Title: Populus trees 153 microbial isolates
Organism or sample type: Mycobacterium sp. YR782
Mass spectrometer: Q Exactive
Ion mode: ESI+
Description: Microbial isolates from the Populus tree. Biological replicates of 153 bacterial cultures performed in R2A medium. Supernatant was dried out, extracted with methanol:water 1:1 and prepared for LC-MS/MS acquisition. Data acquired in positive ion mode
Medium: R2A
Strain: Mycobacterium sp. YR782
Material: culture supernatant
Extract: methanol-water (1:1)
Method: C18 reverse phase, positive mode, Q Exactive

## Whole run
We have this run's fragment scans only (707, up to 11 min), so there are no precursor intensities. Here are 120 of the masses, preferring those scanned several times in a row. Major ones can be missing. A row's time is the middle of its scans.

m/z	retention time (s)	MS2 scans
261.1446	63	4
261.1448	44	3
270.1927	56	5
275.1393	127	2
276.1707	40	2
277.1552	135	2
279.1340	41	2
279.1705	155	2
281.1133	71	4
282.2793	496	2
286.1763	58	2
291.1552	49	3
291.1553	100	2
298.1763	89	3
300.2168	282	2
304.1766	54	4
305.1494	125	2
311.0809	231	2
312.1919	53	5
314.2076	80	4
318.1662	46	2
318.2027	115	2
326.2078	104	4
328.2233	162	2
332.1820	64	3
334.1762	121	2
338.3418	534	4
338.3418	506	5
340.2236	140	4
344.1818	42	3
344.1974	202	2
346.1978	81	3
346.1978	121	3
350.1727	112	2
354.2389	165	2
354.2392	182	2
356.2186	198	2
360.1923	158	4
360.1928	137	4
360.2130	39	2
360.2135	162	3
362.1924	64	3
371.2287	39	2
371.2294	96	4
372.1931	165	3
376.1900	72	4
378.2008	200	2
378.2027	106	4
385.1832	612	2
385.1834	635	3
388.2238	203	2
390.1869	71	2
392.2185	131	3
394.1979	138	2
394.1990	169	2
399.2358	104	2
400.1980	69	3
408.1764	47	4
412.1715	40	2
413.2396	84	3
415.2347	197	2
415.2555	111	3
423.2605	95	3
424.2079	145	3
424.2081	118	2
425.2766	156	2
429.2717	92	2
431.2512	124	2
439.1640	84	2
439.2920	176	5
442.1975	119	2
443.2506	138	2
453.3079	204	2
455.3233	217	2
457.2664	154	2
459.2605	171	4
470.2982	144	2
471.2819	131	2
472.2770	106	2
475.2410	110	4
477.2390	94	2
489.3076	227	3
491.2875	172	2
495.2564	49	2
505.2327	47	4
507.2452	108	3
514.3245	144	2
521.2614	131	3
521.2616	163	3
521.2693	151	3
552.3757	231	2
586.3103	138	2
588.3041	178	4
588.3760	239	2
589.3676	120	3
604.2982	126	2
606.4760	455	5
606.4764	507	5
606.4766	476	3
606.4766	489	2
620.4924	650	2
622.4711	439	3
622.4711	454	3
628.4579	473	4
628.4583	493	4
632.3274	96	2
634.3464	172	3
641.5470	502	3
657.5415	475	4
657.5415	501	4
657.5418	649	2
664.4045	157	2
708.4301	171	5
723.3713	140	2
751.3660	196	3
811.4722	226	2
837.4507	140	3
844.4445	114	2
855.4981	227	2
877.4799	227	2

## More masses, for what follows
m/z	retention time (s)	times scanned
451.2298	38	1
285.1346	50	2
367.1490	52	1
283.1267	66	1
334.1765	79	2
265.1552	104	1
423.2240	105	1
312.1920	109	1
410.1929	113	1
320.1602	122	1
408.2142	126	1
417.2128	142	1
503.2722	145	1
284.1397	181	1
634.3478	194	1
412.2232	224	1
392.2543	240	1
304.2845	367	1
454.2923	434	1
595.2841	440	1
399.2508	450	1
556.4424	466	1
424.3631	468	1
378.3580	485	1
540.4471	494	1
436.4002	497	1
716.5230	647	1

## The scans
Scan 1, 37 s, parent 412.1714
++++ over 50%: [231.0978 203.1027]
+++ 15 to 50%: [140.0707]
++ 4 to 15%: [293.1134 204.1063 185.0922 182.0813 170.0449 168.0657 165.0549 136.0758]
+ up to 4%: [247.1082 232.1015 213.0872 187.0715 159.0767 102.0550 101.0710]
[M+H]+ of C18H25N3O8; a weak lead is Thr-Glu-Tyr, CC(O)C(N)C(=O)NC(CCC(=O)O)C(=O)NC(Cc1ccc(O)cc1)C(=O)O or something close to it.
Structure candidates for C18H25N3O8 [M+H]+, most likely first:
  Thr-Glu-Tyr, CC(O)C(N)C(=O)NC(CCC(=O)O)C(=O)NC(Cc1ccc(O)cc1)C(=O)O: 0.25
  something else: 0.75
Annotated peaks:
  136.0758 = C8H10NO+
  140.0707 = C7H10NO2+
  165.0549 = C9H9O3+
  168.0657 = C8H10NO3+
  170.0449 = C7H8NO4+
  182.0813 = C9H12NO3+
  185.0922 = C8H13N2O3+
  203.1027 = C8H15N2O4+
  231.0978 = C9H15N2O5+
  293.1134 = C14H17N2O5+

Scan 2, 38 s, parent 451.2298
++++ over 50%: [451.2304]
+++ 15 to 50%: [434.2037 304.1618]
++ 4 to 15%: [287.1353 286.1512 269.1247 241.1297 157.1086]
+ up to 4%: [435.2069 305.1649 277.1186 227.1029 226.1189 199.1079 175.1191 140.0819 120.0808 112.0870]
[M+H]+ of C20H30N6O6; a weak lead is Arg-Glu-Phe, NC(N)=NCCCC(N)C(=O)NC(CCC(=O)O)C(=O)NC(Cc1ccccc1)C(=O)O or something close to it.
Structure candidates for C20H30N6O6 [M+H]+, most likely first:
  Arg-Glu-Phe, NC(N)=NCCCC(N)C(=O)NC(CCC(=O)O)C(=O)NC(Cc1ccccc1)C(=O)O: 0.22
  something else: 0.78
Annotated peaks:
  112.0870 = C5H10N3+
  140.0819 = C6H10N3O+
  157.1086 = C6H13N4O+
  175.1191 = C6H15N4O2+
  199.1079 = C9H15N2O3+
  226.1189 = C10H16N3O3+
  227.1029 = C10H15N2O4+
  241.1297 = C10H17N4O3+
  269.1247 = C11H17N4O4+
  277.1186 = C14H17N2O4+
  286.1512 = C11H20N5O4+
  287.1353 = C11H19N4O5+
  304.1618 = C11H22N5O5+
  434.2037 = C20H28N5O6+ (NH3 lost)
  451.2304 = precursor

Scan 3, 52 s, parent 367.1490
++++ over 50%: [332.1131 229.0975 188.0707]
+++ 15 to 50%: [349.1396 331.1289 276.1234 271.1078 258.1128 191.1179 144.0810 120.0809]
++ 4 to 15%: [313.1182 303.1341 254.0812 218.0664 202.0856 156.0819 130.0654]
Likely 1-beta-D-Glucopyranosyl-L-tryptophan, NC(Cc1cn(C2OC(CO)C(O)C(O)C2O)c2ccccc12)C(=O)O or a close isomer (C17H22N2O7, [M+H]+).
Annotated peaks:
  130.0654 = C9H8N+
  144.0810 = C10H10N+
  156.0819 = C11H10N+
  188.0707 = C11H10NO2+
  191.1179 = C11H15N2O+
  202.0856 = C12H12NO2+
  218.0664 = C8H12NO6+
  229.0975 = C13H13N2O2+
  254.0812 = C15H12NO3+
  258.1128 = C15H16NO3+
  271.1078 = C15H15N2O3+
  276.1234 = C15H18NO4+ (C2H5NO3 lost)
  303.1341 = C16H19N2O4+ (CH2O2 + H2O lost)
  313.1182 = C17H17N2O4+ (3 H2O lost)
  331.1289 = C17H19N2O5+ (2 H2O lost)
  332.1131 = C17H18NO6+ (H2O + NH3 lost)
  349.1396 = C17H21N2O6+ (H2O lost)

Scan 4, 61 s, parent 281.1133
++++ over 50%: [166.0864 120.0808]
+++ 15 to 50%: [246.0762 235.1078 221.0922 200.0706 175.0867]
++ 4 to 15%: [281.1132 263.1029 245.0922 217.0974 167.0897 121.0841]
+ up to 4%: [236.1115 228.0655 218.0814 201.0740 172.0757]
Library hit: Asp-Phe; C13H16N2O5; [M+H]+; NC(CC(=O)O)C(O)=NC(Cc1ccccc1)C(=O)O.
Annotated peaks:
  166.0864 = C9H12NO2+
  172.0757 = C11H10NO+
  175.0867 = C10H11N2O+
  200.0706 = C12H10NO2+
  217.0974 = C12H13N2O2+ (CH2O2 + H2O lost)
  218.0814 = C12H12NO3+ (CH5NO2 lost)
  221.0922 = C11H13N2O3+ (piece *C(N)C(O)=NC(Cc1ccccc1)C(=O)O)
  228.0655 = C13H10NO3+ (2 H2O + NH3 lost)
  235.1078 = C12H15N2O3+ (CH2O2 lost)
  245.0922 = C13H13N2O3+ (2 H2O lost)
  246.0762 = C13H12NO4+ (H2O + NH3 lost)
  263.1029 = C13H15N2O4+ (H2O lost)
  281.1132 = precursor

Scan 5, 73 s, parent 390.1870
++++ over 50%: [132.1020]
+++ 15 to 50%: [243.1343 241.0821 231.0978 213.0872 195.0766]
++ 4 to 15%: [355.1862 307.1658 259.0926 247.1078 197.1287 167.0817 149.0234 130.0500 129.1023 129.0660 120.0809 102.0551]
[M+H]+ of C16H27N3O8; a weak lead is Glu-Ile-Glu, CCC(C)C(NC(=O)C(N)CCC(=O)O)C(=O)NC(CCC(=O)O)C(=O)O or something close to it.
Annotated peaks:
  102.0551 = C4H8NO2+
  129.0660 = C5H9N2O2+
  130.0500 = C5H8NO3+
  132.1020 = C6H14NO2+
  149.0234 = C8H5O3+
  167.0817 = C8H11N2O2+
  195.0766 = C9H11N2O3+
  197.1287 = C10H17N2O2+
  213.0872 = C9H13N2O4+
  231.0978 = C9H15N2O5+
  241.0821 = C10H13N2O5+
  243.1343 = C11H19N2O4+
  247.1078 = C13H15N2O3+
  259.0926 = C10H15N2O6+

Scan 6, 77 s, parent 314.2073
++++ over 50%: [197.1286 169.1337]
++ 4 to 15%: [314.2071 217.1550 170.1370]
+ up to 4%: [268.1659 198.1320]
Likely Pro-Val-Val, CC(C)C(NC(=O)C(NC(=O)C1CCCN1)C(C)C)C(=O)O or a close isomer (C15H27N3O4, [M+H]+). Likely class: Polypeptides.
Annotated peaks:
  169.1337 = C9H17N2O+
  197.1286 = C10H17N2O2+
  217.1550 = C10H21N2O3+ (C5H7NO lost)
  314.2071 = precursor

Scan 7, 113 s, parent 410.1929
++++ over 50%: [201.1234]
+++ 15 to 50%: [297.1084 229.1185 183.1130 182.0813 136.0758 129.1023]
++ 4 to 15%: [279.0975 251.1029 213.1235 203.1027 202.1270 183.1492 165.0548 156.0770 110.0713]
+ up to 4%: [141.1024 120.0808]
[M+H]+ of C19H27N3O7; a weak lead is Ile-Asp-Tyr, CCC(C)C(N)C(=O)NC(CC(=O)O)C(=O)NC(Cc1ccc(O)cc1)C(=O)O or something close to it. Likely class: Polypeptides.
Annotated peaks:
  110.0713 = C5H8N3+
  136.0758 = C8H10NO+
  156.0770 = C6H10N3O2+
  165.0548 = C9H9O3+
  182.0813 = C9H12NO3+
  183.1130 = C9H15N2O2+
  183.1492 = C10H19N2O+
  201.1234 = C9H17N2O3+
  203.1027 = C8H15N2O4+
  213.1235 = C10H17N2O3+
  229.1185 = C10H17N2O4+
  251.1029 = C12H15N2O4+
  279.0975 = C13H15N2O5+
  297.1084 = C13H17N2O6+

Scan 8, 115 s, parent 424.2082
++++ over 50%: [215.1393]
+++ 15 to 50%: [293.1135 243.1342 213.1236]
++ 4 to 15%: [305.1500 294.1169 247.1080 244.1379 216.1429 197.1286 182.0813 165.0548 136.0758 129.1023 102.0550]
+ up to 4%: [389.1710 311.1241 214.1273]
[M+H]+ of C20H29N3O7; a weak lead is Ile-Tyr-Glu, CCC(C)C(N)C(=O)NC(Cc1ccc(O)cc1)C(=O)NC(CCC(=O)O)C(=O)O or something close to it.
Annotated peaks:
  102.0550 = C4H8NO2+
  136.0758 = C8H10NO+
  165.0548 = C9H9O3+
  182.0813 = C9H12NO3+
  197.1286 = C10H17N2O2+
  213.1236 = C10H17N2O3+
  215.1393 = C10H19N2O3+
  243.1342 = C11H19N2O4+
  247.1080 = C13H15N2O3+
  293.1135 = C14H17N2O5+
  305.1500 = C16H21N2O4+

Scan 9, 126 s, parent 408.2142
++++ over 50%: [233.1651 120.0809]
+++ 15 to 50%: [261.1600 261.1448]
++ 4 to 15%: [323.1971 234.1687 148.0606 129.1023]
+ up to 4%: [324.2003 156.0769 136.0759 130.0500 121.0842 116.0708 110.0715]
[M+H]+ of C20H29N3O6; a weak lead is Phe-Leu-Glu, CC(C)CC(NC(=O)C(N)Cc1ccccc1)C(=O)NC(CCC(=O)O)C(=O)O or something close to it. Likely class: Polypeptides.
Structure candidates for C20H29N3O6 [M+H]+, most likely first:
  Phe-Leu-Glu, CC(C)CC(NC(=O)C(N)Cc1ccccc1)C(=O)NC(CCC(=O)O)C(=O)O: 0.16
  Phe-Ile-Glu, CCC(C)C(NC(=O)C(N)Cc1ccccc1)C(=O)NC(CCC(=O)O)C(=O)O: 0.11
  Ile-Phe-Glu, CCC(C)C(N)C(=O)NC(Cc1ccccc1)C(=O)NC(CCC(=O)O)C(=O)O: 0.03
  something else: 0.70
Annotated peaks:
  148.0606 = C5H10NO4+
  233.1651 = C14H21N2O+
  261.1448 = C11H21N2O5+
  261.1600 = C15H21N2O2+
  323.1971 = C17H27N2O4+ (C3H3NO2 lost)

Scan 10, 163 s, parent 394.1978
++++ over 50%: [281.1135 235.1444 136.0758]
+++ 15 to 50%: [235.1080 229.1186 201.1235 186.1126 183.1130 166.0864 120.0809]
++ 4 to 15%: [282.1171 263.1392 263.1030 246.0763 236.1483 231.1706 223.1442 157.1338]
[M+H]+ of C19H27N3O6; a weak lead is Leu-Asp-Phe, CC(C)CC(N)C(=O)NC(CC(=O)O)C(=O)NC(Cc1ccccc1)C(=O)O or something close to it.
Annotated peaks:
  136.0758 = C8H10NO+
  157.1338 = C8H17N2O+
  166.0864 = C9H12NO2+
  183.1130 = C9H15N2O2+
  186.1126 = C9H16NO3+
  201.1235 = C9H17N2O3+
  223.1442 = C12H19N2O2+
  229.1186 = C10H17N2O4+
  231.1706 = C11H23N2O3+
  235.1080 = C12H15N2O3+
  235.1444 = C13H19N2O2+
  246.0763 = C13H12NO4+
  263.1030 = C13H15N2O4+
  263.1392 = C14H19N2O3+
  281.1135 = C13H17N2O5+

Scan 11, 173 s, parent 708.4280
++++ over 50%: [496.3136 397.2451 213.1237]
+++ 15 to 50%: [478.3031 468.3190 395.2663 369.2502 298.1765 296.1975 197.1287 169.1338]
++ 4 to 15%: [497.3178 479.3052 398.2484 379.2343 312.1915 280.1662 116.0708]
Likely CC(C)C(NC(=O)C(NC(=O)C1CCCN1C(=O)C(N)C(C)O)C(C)C)C(=O)NC(C(=O)N1CCCC1C(=O)N1CCCC1C(=O)O)C(C)C or a close isomer (C34H57N7O9, [M+H]+).
Annotated peaks:
  116.0708 = C5H10NO2+
  169.1338 = C9H17N2O+
  197.1287 = C10H17N2O2+
  213.1237 = C10H17N2O3+
  280.1662 = C14H22N3O3+
  296.1975 = C15H26N3O3+
  298.1765 = C14H24N3O4+
  312.1915 = C15H26N3O4+
  369.2502 = C18H33N4O4+
  395.2663 = C20H35N4O4+
  496.3136 = C24H42N5O6+

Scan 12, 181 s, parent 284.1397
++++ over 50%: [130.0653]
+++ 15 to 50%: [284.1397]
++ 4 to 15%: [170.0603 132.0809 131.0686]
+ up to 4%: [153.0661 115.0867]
Neutral formula C16H17N3O2 ([M+H]+); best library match cyclo(L-Trp-L-Pro), SMILES O=C1NC(Cc2c[nH]c3ccccc23)C(=O)N2CCCC12.
Annotated peaks:
  115.0867 = C5H11N2O+
  130.0653 = C9H8N+ indolylmethyl (quinolinium)
  132.0809 = C9H10N+ (piece *Cc1c[nH]c2ccccc12)
  153.0661 = C7H9N2O2+ (piece *C1NC(=O)C2CCCN2C1=O)
  170.0603 = C11H8NO+
  284.1397 = precursor

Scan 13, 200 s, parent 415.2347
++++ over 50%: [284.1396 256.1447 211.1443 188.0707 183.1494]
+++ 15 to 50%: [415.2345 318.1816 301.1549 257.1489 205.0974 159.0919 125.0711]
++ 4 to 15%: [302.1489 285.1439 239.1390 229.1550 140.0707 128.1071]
[M+H]+ of C22H30N4O4; a weak lead is CCC(C)C(NC(=O)C(Cc1c[nH]c2ccccc12)NC(=O)C1CCCN1)C(=O)O or something close to it. Likely class: Carboxylic acids and derivatives.
Annotated peaks:
  125.0711 = C6H9N2O+
  128.1071 = C7H14NO+
  140.0707 = C7H10NO2+
  159.0919 = C10H11N2+
  183.1494 = C10H19N2O+
  188.0707 = C11H10NO2+
  205.0974 = C11H13N2O2+
  211.1443 = C11H19N2O2+
  229.1550 = C11H21N2O3+
  239.1390 = C12H19N2O3+
  256.1447 = C15H18N3O+
  284.1396 = C16H18N3O2+
  301.1549 = C17H21N2O3+
  318.1816 = C17H24N3O3+ (C5H7NO lost)
  415.2345 = precursor

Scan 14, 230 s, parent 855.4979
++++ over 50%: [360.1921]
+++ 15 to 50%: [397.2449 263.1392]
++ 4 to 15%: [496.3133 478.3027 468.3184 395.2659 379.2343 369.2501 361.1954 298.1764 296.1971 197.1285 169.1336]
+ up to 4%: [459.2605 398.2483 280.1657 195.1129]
[M+H]+ of C43H66N8O10; a weak lead is CC(C)C(NC(=O)C(NC(=O)C1CCCN1C(=O)C(N)C(C)O)C(C)C)C(=O)NC(C(=O)N1CCCC1C(=O)N1CCCC1C(=O)NC(Cc1ccccc1)C(=O)O)C(C)C or something close to it. Likely class: Polypeptides.
Annotated peaks:
  169.1336 = C9H17N2O+
  197.1285 = C10H17N2O2+
  263.1392 = C14H19N2O3+
  296.1971 = C15H26N3O3+
  298.1764 = C14H24N3O4+

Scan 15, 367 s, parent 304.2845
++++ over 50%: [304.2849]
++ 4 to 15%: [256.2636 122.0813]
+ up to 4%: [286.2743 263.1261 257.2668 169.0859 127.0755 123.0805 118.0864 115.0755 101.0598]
[M+H]+ of C17H37NO3; a weak lead is N,N-bis(2-hydroxyethyl)tridecan-1-amine oxide, CCCCCCCCCCCCC[N+]([O-])(CCO)CCO or something close to it. Likely class: Organonitrogen compounds.
Annotated peaks:
  101.0598 = C5H9O2+
  115.0755 = C6H11O2+
  118.0864 = C5H12NO2+
  122.0813 = C4H12NO3+
  123.0805 = C8H11O+
  127.0755 = C7H11O2+
  256.2636 = C16H34NO+ (CH4O2 lost)
  286.2743 = C17H36NO2+ (H2O lost)
  304.2849 = precursor

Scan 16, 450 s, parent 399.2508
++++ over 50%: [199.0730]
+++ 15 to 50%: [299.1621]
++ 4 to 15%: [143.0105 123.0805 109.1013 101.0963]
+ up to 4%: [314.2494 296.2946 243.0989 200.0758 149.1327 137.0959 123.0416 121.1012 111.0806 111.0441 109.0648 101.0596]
Best structure, with high confidence: Tri(butoxyethyl)phosphate, CCCCOCCOP(=O)(OCCOCCCC)OCCOCCCC (C18H39O7P, [M+H]+). Likely class: Organic phosphoric acids and derivatives.
Structure candidates for C18H39O7P [M+H]+, most likely first:
  Tri(butoxyethyl)phosphate, CCCCOCCOP(=O)(OCCOCCCC)OCCOCCCC: 0.90
  something else: 0.10
Annotated peaks:
  101.0963 = C6H13O+ (piece *CCOCCCC)
  109.1013 = C8H13+
  123.0805 = C8H11O+
  143.0105 = C2H8O5P+
  199.0730 = C6H16O5P+
  299.1621 = C12H28O6P+ (piece *OP(=O)(OCCOCCCC)OCCOCCCC)

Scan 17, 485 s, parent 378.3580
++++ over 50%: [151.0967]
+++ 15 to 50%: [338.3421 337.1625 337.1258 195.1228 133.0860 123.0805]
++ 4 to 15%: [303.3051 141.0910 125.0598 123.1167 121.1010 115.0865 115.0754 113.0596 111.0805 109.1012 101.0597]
[M+NH4]+ of C21H44O4; a weak lead is 2-[2-(2-pentadecoxyethoxy)ethoxy]ethanol, CCCCCCCCCCCCCCCOCCOCCOCCO or something close to it.
Annotated peaks:
  101.0597 = C5H9O2+
  109.1012 = C8H13+
  111.0805 = C7H11O+
  113.0596 = C6H9O2+
  115.0754 = C6H11O2+
  121.1010 = C9H13+
  123.0805 = C8H11O+
  123.1167 = C9H15+
  141.0910 = C8H13O2+
  151.0967 = C6H15O4+

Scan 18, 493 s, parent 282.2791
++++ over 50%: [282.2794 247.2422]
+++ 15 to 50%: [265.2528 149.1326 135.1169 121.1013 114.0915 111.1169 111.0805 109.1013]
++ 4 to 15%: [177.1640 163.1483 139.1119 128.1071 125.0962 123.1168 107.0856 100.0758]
A weak lead: FA 18:1 amide, C18H35NO, [M+H]+.
Annotated peaks:
  100.0758 = C5H10NO+
  107.0856 = C8H11+
  109.1013 = C8H13+
  111.0805 = C7H11O+
  111.1169 = C8H15+
  114.0915 = C6H12NO+
  121.1013 = C9H13+
  123.1168 = C9H15+
  125.0962 = C8H13O+
  128.1071 = C7H14NO+
  135.1169 = C10H15+
  139.1119 = C9H15O+
  149.1326 = C11H17+
  247.2422 = C18H31+ (H2O + NH3 lost)
  265.2528 = C18H33O+ (NH3 lost)
  282.2794 = precursor

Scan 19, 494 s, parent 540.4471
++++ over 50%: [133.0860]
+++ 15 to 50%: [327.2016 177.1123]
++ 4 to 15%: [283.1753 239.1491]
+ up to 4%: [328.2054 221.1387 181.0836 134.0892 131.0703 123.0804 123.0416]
[M+NH4]+ of C28H58O8; a weak lead is CCCCCCCCCCCCCCOCCOCCOCCOCCOCCOCCOCCO or something close to it. Likely class: Organooxygen compounds.
Annotated peaks:
  239.1491 = C10H23O6+
  283.1753 = C12H27O7+
  327.2016 = C14H31O8+

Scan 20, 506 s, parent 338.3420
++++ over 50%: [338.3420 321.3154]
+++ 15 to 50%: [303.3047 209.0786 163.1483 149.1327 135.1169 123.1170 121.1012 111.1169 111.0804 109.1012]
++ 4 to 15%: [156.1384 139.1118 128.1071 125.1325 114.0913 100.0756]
[M+H]+ of C22H43NO. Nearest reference: FA 22:1 amide; the fit is partial.
Annotated peaks:
  109.1012 = C8H13+
  111.1169 = C8H15+
  114.0913 = C6H12NO+
  121.1012 = C9H13+
  123.1170 = C9H15+
  125.1325 = C9H17+
  128.1071 = C7H14NO+
  135.1169 = C10H15+
  139.1118 = C9H15O+
  149.1327 = C11H17+
  156.1384 = C9H18NO+
  163.1483 = C12H19+
  303.3047 = C22H39+ (H2O + NH3 lost)
  321.3154 = C22H41O+ (NH3 lost)
  338.3420 = precursor

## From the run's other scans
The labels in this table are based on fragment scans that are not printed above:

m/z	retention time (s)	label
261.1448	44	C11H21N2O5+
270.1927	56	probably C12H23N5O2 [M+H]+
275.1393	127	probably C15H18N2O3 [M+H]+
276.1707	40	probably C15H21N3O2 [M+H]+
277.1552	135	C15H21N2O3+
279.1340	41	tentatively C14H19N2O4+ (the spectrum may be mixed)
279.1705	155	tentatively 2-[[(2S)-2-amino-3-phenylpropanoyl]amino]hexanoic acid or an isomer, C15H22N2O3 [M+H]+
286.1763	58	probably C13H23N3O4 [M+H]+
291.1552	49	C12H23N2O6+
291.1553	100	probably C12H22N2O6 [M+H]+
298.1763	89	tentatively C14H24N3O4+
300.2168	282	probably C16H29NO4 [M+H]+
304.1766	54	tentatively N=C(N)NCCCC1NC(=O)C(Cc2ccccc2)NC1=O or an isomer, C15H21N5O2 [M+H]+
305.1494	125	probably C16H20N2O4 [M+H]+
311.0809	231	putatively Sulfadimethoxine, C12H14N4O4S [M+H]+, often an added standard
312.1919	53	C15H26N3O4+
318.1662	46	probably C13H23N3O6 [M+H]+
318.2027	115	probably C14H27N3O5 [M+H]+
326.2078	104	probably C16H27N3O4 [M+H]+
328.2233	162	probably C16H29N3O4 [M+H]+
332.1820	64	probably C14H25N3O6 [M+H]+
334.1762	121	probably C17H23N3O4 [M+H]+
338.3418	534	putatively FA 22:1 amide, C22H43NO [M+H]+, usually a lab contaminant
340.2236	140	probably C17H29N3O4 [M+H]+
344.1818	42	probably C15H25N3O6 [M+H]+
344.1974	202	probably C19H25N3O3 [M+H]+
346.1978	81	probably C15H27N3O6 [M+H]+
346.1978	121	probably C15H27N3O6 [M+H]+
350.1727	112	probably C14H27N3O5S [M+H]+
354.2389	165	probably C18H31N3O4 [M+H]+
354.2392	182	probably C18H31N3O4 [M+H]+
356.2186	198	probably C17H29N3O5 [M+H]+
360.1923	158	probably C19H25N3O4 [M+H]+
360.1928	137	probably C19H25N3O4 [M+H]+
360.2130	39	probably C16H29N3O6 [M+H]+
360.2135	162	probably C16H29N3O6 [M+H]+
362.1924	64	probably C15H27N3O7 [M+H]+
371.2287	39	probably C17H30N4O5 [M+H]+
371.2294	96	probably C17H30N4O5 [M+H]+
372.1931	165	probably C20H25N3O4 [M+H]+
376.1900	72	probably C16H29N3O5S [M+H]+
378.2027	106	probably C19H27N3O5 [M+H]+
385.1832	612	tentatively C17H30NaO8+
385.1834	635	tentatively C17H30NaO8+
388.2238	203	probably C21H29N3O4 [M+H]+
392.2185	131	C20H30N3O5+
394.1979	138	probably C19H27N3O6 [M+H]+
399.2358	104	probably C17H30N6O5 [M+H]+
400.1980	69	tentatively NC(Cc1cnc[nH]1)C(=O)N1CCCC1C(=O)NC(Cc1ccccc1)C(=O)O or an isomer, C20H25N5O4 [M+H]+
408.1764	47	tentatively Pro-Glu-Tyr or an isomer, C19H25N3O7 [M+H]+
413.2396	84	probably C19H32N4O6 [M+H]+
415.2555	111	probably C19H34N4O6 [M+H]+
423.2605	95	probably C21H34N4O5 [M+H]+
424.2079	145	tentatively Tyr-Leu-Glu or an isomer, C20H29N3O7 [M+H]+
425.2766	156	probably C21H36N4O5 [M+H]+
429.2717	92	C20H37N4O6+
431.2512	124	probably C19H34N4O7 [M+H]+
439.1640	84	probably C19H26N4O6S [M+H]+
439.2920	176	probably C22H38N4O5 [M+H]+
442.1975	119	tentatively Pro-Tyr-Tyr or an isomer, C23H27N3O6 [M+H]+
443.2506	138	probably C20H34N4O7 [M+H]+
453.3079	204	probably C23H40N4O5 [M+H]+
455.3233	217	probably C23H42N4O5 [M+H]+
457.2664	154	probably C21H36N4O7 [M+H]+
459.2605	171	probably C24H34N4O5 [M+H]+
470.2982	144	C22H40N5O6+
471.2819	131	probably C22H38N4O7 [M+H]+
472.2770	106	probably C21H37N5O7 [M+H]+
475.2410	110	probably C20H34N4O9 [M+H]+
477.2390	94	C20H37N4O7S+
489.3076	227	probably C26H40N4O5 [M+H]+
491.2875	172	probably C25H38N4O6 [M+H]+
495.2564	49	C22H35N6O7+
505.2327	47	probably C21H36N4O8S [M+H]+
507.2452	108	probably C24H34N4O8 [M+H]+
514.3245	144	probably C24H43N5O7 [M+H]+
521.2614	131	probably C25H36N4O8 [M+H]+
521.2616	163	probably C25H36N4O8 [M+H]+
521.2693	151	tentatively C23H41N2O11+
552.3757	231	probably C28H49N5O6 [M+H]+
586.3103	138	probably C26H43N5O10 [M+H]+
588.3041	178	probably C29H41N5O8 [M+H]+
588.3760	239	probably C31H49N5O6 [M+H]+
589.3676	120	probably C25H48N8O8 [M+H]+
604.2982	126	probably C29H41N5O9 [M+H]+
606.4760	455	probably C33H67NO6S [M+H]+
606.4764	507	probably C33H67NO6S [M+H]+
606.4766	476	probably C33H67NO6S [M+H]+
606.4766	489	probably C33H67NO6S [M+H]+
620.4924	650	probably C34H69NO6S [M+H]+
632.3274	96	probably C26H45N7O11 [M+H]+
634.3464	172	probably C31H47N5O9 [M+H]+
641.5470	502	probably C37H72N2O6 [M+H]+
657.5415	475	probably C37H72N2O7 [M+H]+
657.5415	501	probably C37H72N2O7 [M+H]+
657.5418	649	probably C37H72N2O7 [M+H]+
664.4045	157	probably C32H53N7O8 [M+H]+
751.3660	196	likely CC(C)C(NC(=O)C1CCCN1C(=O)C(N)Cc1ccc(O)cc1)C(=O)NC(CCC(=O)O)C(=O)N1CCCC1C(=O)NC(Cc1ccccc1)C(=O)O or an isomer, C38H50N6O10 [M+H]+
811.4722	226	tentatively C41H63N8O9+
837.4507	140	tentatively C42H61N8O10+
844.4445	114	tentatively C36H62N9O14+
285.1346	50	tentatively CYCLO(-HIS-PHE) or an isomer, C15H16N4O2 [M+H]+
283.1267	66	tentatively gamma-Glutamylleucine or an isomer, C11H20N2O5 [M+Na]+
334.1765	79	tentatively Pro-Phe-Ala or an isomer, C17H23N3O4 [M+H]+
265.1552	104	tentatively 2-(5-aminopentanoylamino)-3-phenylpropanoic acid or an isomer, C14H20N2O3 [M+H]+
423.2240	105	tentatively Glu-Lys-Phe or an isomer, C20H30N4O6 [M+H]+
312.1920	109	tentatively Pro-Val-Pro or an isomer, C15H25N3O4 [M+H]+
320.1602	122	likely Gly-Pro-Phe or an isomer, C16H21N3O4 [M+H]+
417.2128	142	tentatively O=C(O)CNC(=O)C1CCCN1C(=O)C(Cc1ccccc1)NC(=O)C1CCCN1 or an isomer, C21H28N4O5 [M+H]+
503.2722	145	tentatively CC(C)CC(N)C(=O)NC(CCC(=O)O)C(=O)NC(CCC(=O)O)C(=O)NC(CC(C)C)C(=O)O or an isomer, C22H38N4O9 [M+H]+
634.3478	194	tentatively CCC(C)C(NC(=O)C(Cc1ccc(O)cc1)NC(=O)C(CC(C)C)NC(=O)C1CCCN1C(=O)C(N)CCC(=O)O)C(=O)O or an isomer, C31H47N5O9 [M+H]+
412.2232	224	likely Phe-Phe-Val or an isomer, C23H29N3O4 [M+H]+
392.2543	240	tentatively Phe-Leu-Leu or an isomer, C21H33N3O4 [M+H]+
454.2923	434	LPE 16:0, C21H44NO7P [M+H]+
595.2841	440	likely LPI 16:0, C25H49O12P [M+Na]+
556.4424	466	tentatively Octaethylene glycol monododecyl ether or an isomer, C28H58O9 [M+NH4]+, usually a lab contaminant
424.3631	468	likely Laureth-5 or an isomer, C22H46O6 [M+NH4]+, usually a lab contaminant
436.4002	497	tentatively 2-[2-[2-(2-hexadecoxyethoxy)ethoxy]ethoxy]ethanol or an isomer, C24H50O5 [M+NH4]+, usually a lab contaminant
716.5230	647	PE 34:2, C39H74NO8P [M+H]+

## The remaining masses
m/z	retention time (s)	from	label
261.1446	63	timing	probably [M+H]+ of the molecule that gives 283.1267 (tentatively gamma-Glutamylleucine or an isomer)
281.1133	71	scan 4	putatively Asp-Phe, C13H16N2O5 [M+H]+
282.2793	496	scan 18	tentatively FA 18:1 amide, C18H35NO [M+H]+, usually a lab contaminant
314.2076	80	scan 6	likely Pro-Val-Val or an isomer, C15H27N3O4 [M+H]+
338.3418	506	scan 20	tentatively FA 22:1 amide or an isomer, C22H43NO [M+H]+, usually a lab contaminant
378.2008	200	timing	probably [M+Na]+ of the molecule that gives 356.2186 (C17H29N3O5)
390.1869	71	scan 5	tentatively Glu-Ile-Glu or an isomer, C16H27N3O8 [M+H]+
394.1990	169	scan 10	tentatively Leu-Asp-Phe or an isomer, C19H27N3O6 [M+H]+
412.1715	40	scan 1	tentatively Thr-Glu-Tyr or an isomer, C18H25N3O8 [M+H]+
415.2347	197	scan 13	tentatively CCC(C)C(NC(=O)C(Cc1c[nH]c2ccccc12)NC(=O)C1CCCN1)C(=O)O or an isomer, C22H30N4O4 [M+H]+
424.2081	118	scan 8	tentatively Ile-Tyr-Glu or an isomer, C20H29N3O7 [M+H]+
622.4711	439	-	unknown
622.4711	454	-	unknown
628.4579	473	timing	probably [M+Na]+ of the molecule that gives 606.4766 (C33H67NO6S)
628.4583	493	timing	probably [M+Na]+ of the molecule that gives 606.4766 (C33H67NO6S)
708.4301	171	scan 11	likely CC(C)C(NC(=O)C(NC(=O)C1CCCN1C(=O)C(N)C(C)O)C(C)C)C(=O)NC(C(=O)N1CCCC1C(=O)N1CCCC1C(=O)O)C(C)C or an isomer, C34H57N7O9 [M+H]+
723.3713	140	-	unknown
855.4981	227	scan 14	tentatively CC(C)C(NC(=O)C(NC(=O)C1CCCN1C(=O)C(N)C(C)O)C(C)C)C(=O)NC(C(=O)N1CCCC1C(=O)N1CCCC1C(=O)NC(Cc1ccccc1)C(=O)O)C(C)C or an isomer, C43H66N8O10 [M+H]+
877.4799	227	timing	probably [M+Na]+ of the molecule that gives 855.4981 (C43H66N8O10)
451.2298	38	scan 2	tentatively Arg-Glu-Phe or an isomer, C20H30N6O6 [M+H]+
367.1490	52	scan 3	likely 1-beta-D-Glucopyranosyl-L-tryptophan or an isomer, C17H22N2O7 [M+H]+
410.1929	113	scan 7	tentatively Ile-Asp-Tyr or an isomer, C19H27N3O7 [M+H]+
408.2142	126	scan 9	tentatively Phe-Leu-Glu or an isomer, C20H29N3O6 [M+H]+
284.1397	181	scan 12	putatively cyclo(L-Trp-L-Pro), C16H17N3O2 [M+H]+
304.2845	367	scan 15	tentatively N,N-bis(2-hydroxyethyl)tridecan-1-amine oxide or an isomer, C17H37NO3 [M+H]+, usually a lab contaminant
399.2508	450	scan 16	Tri(butoxyethyl)phosphate, C18H39O7P [M+H]+, usually a lab contaminant
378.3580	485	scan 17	tentatively 2-[2-(2-pentadecoxyethoxy)ethoxy]ethanol or an isomer, C21H44O4 [M+NH4]+, usually a lab contaminant
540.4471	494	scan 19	tentatively CCCCCCCCCCCCCCOCCOCCOCCOCCOCCOCCOCCO or an isomer, C28H58O8 [M+NH4]+, usually a lab contaminant

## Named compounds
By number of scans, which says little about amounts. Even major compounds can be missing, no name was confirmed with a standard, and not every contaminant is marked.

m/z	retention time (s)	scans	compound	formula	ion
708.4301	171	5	likely CC(C)C(NC(=O)C(NC(=O)C1CCCN1C(=O)C(N)C(C)O)C(C)C)C(=O)NC(C(=O)N1CCCC1C(=O)N1CCCC1C(=O)O)C(C)C or an isomer	C34H57N7O9	[M+H]+
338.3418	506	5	tentatively FA 22:1 amide or an isomer, usually a lab contaminant	C22H43NO	[M+H]+
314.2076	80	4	likely Pro-Val-Val or an isomer	C15H27N3O4	[M+H]+
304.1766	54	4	tentatively N=C(N)NCCCC1NC(=O)C(Cc2ccccc2)NC1=O or an isomer	C15H21N5O2	[M+H]+
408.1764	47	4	tentatively Pro-Glu-Tyr or an isomer	C19H25N3O7	[M+H]+
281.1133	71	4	putatively Asp-Phe	C13H16N2O5	[M+H]+
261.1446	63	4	tentatively gamma-Glutamylleucine or an isomer	C11H20N2O5	probably [M+H]+
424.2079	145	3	tentatively Tyr-Leu-Glu or an isomer	C20H29N3O7	[M+H]+
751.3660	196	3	likely CC(C)C(NC(=O)C1CCCN1C(=O)C(N)Cc1ccc(O)cc1)C(=O)NC(CCC(=O)O)C(=O)N1CCCC1C(=O)NC(Cc1ccccc1)C(=O)O or an isomer	C38H50N6O10	[M+H]+
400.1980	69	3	tentatively NC(Cc1cnc[nH]1)C(=O)N1CCCC1C(=O)NC(Cc1ccccc1)C(=O)O or an isomer	C20H25N5O4	[M+H]+
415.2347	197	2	tentatively CCC(C)C(NC(=O)C(Cc1c[nH]c2ccccc12)NC(=O)C1CCCN1)C(=O)O or an isomer	C22H30N4O4	[M+H]+
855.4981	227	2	tentatively CC(C)C(NC(=O)C(NC(=O)C1CCCN1C(=O)C(N)C(C)O)C(C)C)C(=O)NC(C(=O)N1CCCC1C(=O)N1CCCC1C(=O)NC(Cc1ccccc1)C(=O)O)C(C)C or an isomer	C43H66N8O10	[M+H]+
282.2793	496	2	tentatively FA 18:1 amide, usually a lab contaminant	C18H35NO	[M+H]+
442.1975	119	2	tentatively Pro-Tyr-Tyr or an isomer	C23H27N3O6	[M+H]+
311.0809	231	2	putatively Sulfadimethoxine, often an added standard	C12H14N4O4S	[M+H]+
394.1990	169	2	tentatively Leu-Asp-Phe or an isomer	C19H27N3O6	[M+H]+
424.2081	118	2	tentatively Ile-Tyr-Glu or an isomer	C20H29N3O7	[M+H]+
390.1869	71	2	tentatively Glu-Ile-Glu or an isomer	C16H27N3O8	[M+H]+
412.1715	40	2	tentatively Thr-Glu-Tyr or an isomer	C18H25N3O8	[M+H]+
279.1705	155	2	tentatively 2-[[(2S)-2-amino-3-phenylpropanoyl]amino]hexanoic acid or an isomer	C15H22N2O3	[M+H]+
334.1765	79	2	tentatively Pro-Phe-Ala or an isomer	C17H23N3O4	[M+H]+
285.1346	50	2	tentatively CYCLO(-HIS-PHE) or an isomer	C15H16N4O2	[M+H]+
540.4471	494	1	tentatively CCCCCCCCCCCCCCOCCOCCOCCOCCOCCOCCOCCO or an isomer, usually a lab contaminant	C28H58O8	[M+NH4]+
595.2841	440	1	likely LPI 16:0	C25H49O12P	[M+Na]+
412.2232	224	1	likely Phe-Phe-Val or an isomer	C23H29N3O4	[M+H]+
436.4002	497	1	tentatively 2-[2-[2-(2-hexadecoxyethoxy)ethoxy]ethoxy]ethanol or an isomer, usually a lab contaminant	C24H50O5	[M+NH4]+
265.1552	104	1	tentatively 2-(5-aminopentanoylamino)-3-phenylpropanoic acid or an isomer	C14H20N2O3	[M+H]+
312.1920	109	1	tentatively Pro-Val-Pro or an isomer	C15H25N3O4	[M+H]+
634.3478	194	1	tentatively CCC(C)C(NC(=O)C(Cc1ccc(O)cc1)NC(=O)C(CC(C)C)NC(=O)C1CCCN1C(=O)C(N)CCC(=O)O)C(=O)O or an isomer	C31H47N5O9	[M+H]+
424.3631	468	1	likely Laureth-5 or an isomer, usually a lab contaminant	C22H46O6	[M+NH4]+
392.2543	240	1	tentatively Phe-Leu-Leu or an isomer	C21H33N3O4	[M+H]+
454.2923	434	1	LPE 16:0	C21H44NO7P	[M+H]+
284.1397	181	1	putatively cyclo(L-Trp-L-Pro)	C16H17N3O2	[M+H]+
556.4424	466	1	tentatively Octaethylene glycol monododecyl ether or an isomer, usually a lab contaminant	C28H58O9	[M+NH4]+
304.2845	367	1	tentatively N,N-bis(2-hydroxyethyl)tridecan-1-amine oxide or an isomer, usually a lab contaminant	C17H37NO3	[M+H]+
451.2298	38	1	tentatively Arg-Glu-Phe or an isomer	C20H30N6O6	[M+H]+
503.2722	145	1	tentatively CC(C)CC(N)C(=O)NC(CCC(=O)O)C(=O)NC(CCC(=O)O)C(=O)NC(CC(C)C)C(=O)O or an isomer	C22H38N4O9	[M+H]+
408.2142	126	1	tentatively Phe-Leu-Glu or an isomer	C20H29N3O6	[M+H]+
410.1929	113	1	tentatively Ile-Asp-Tyr or an isomer	C19H27N3O7	[M+H]+
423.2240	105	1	tentatively Glu-Lys-Phe or an isomer	C20H30N4O6	[M+H]+
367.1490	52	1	likely 1-beta-D-Glucopyranosyl-L-tryptophan or an isomer	C17H22N2O7	[M+H]+
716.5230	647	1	PE 34:2	C39H74NO8P	[M+H]+
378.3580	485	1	tentatively 2-[2-(2-pentadecoxyethoxy)ethoxy]ethanol or an isomer, usually a lab contaminant	C21H44O4	[M+NH4]+
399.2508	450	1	Tri(butoxyethyl)phosphate, usually a lab contaminant	C18H39O7P	[M+H]+
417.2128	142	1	tentatively O=C(O)CNC(=O)C1CCCN1C(=O)C(Cc1ccccc1)NC(=O)C1CCCN1 or an isomer	C21H28N4O5	[M+H]+
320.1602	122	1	likely Gly-Pro-Phe or an isomer	C16H21N3O4	[M+H]+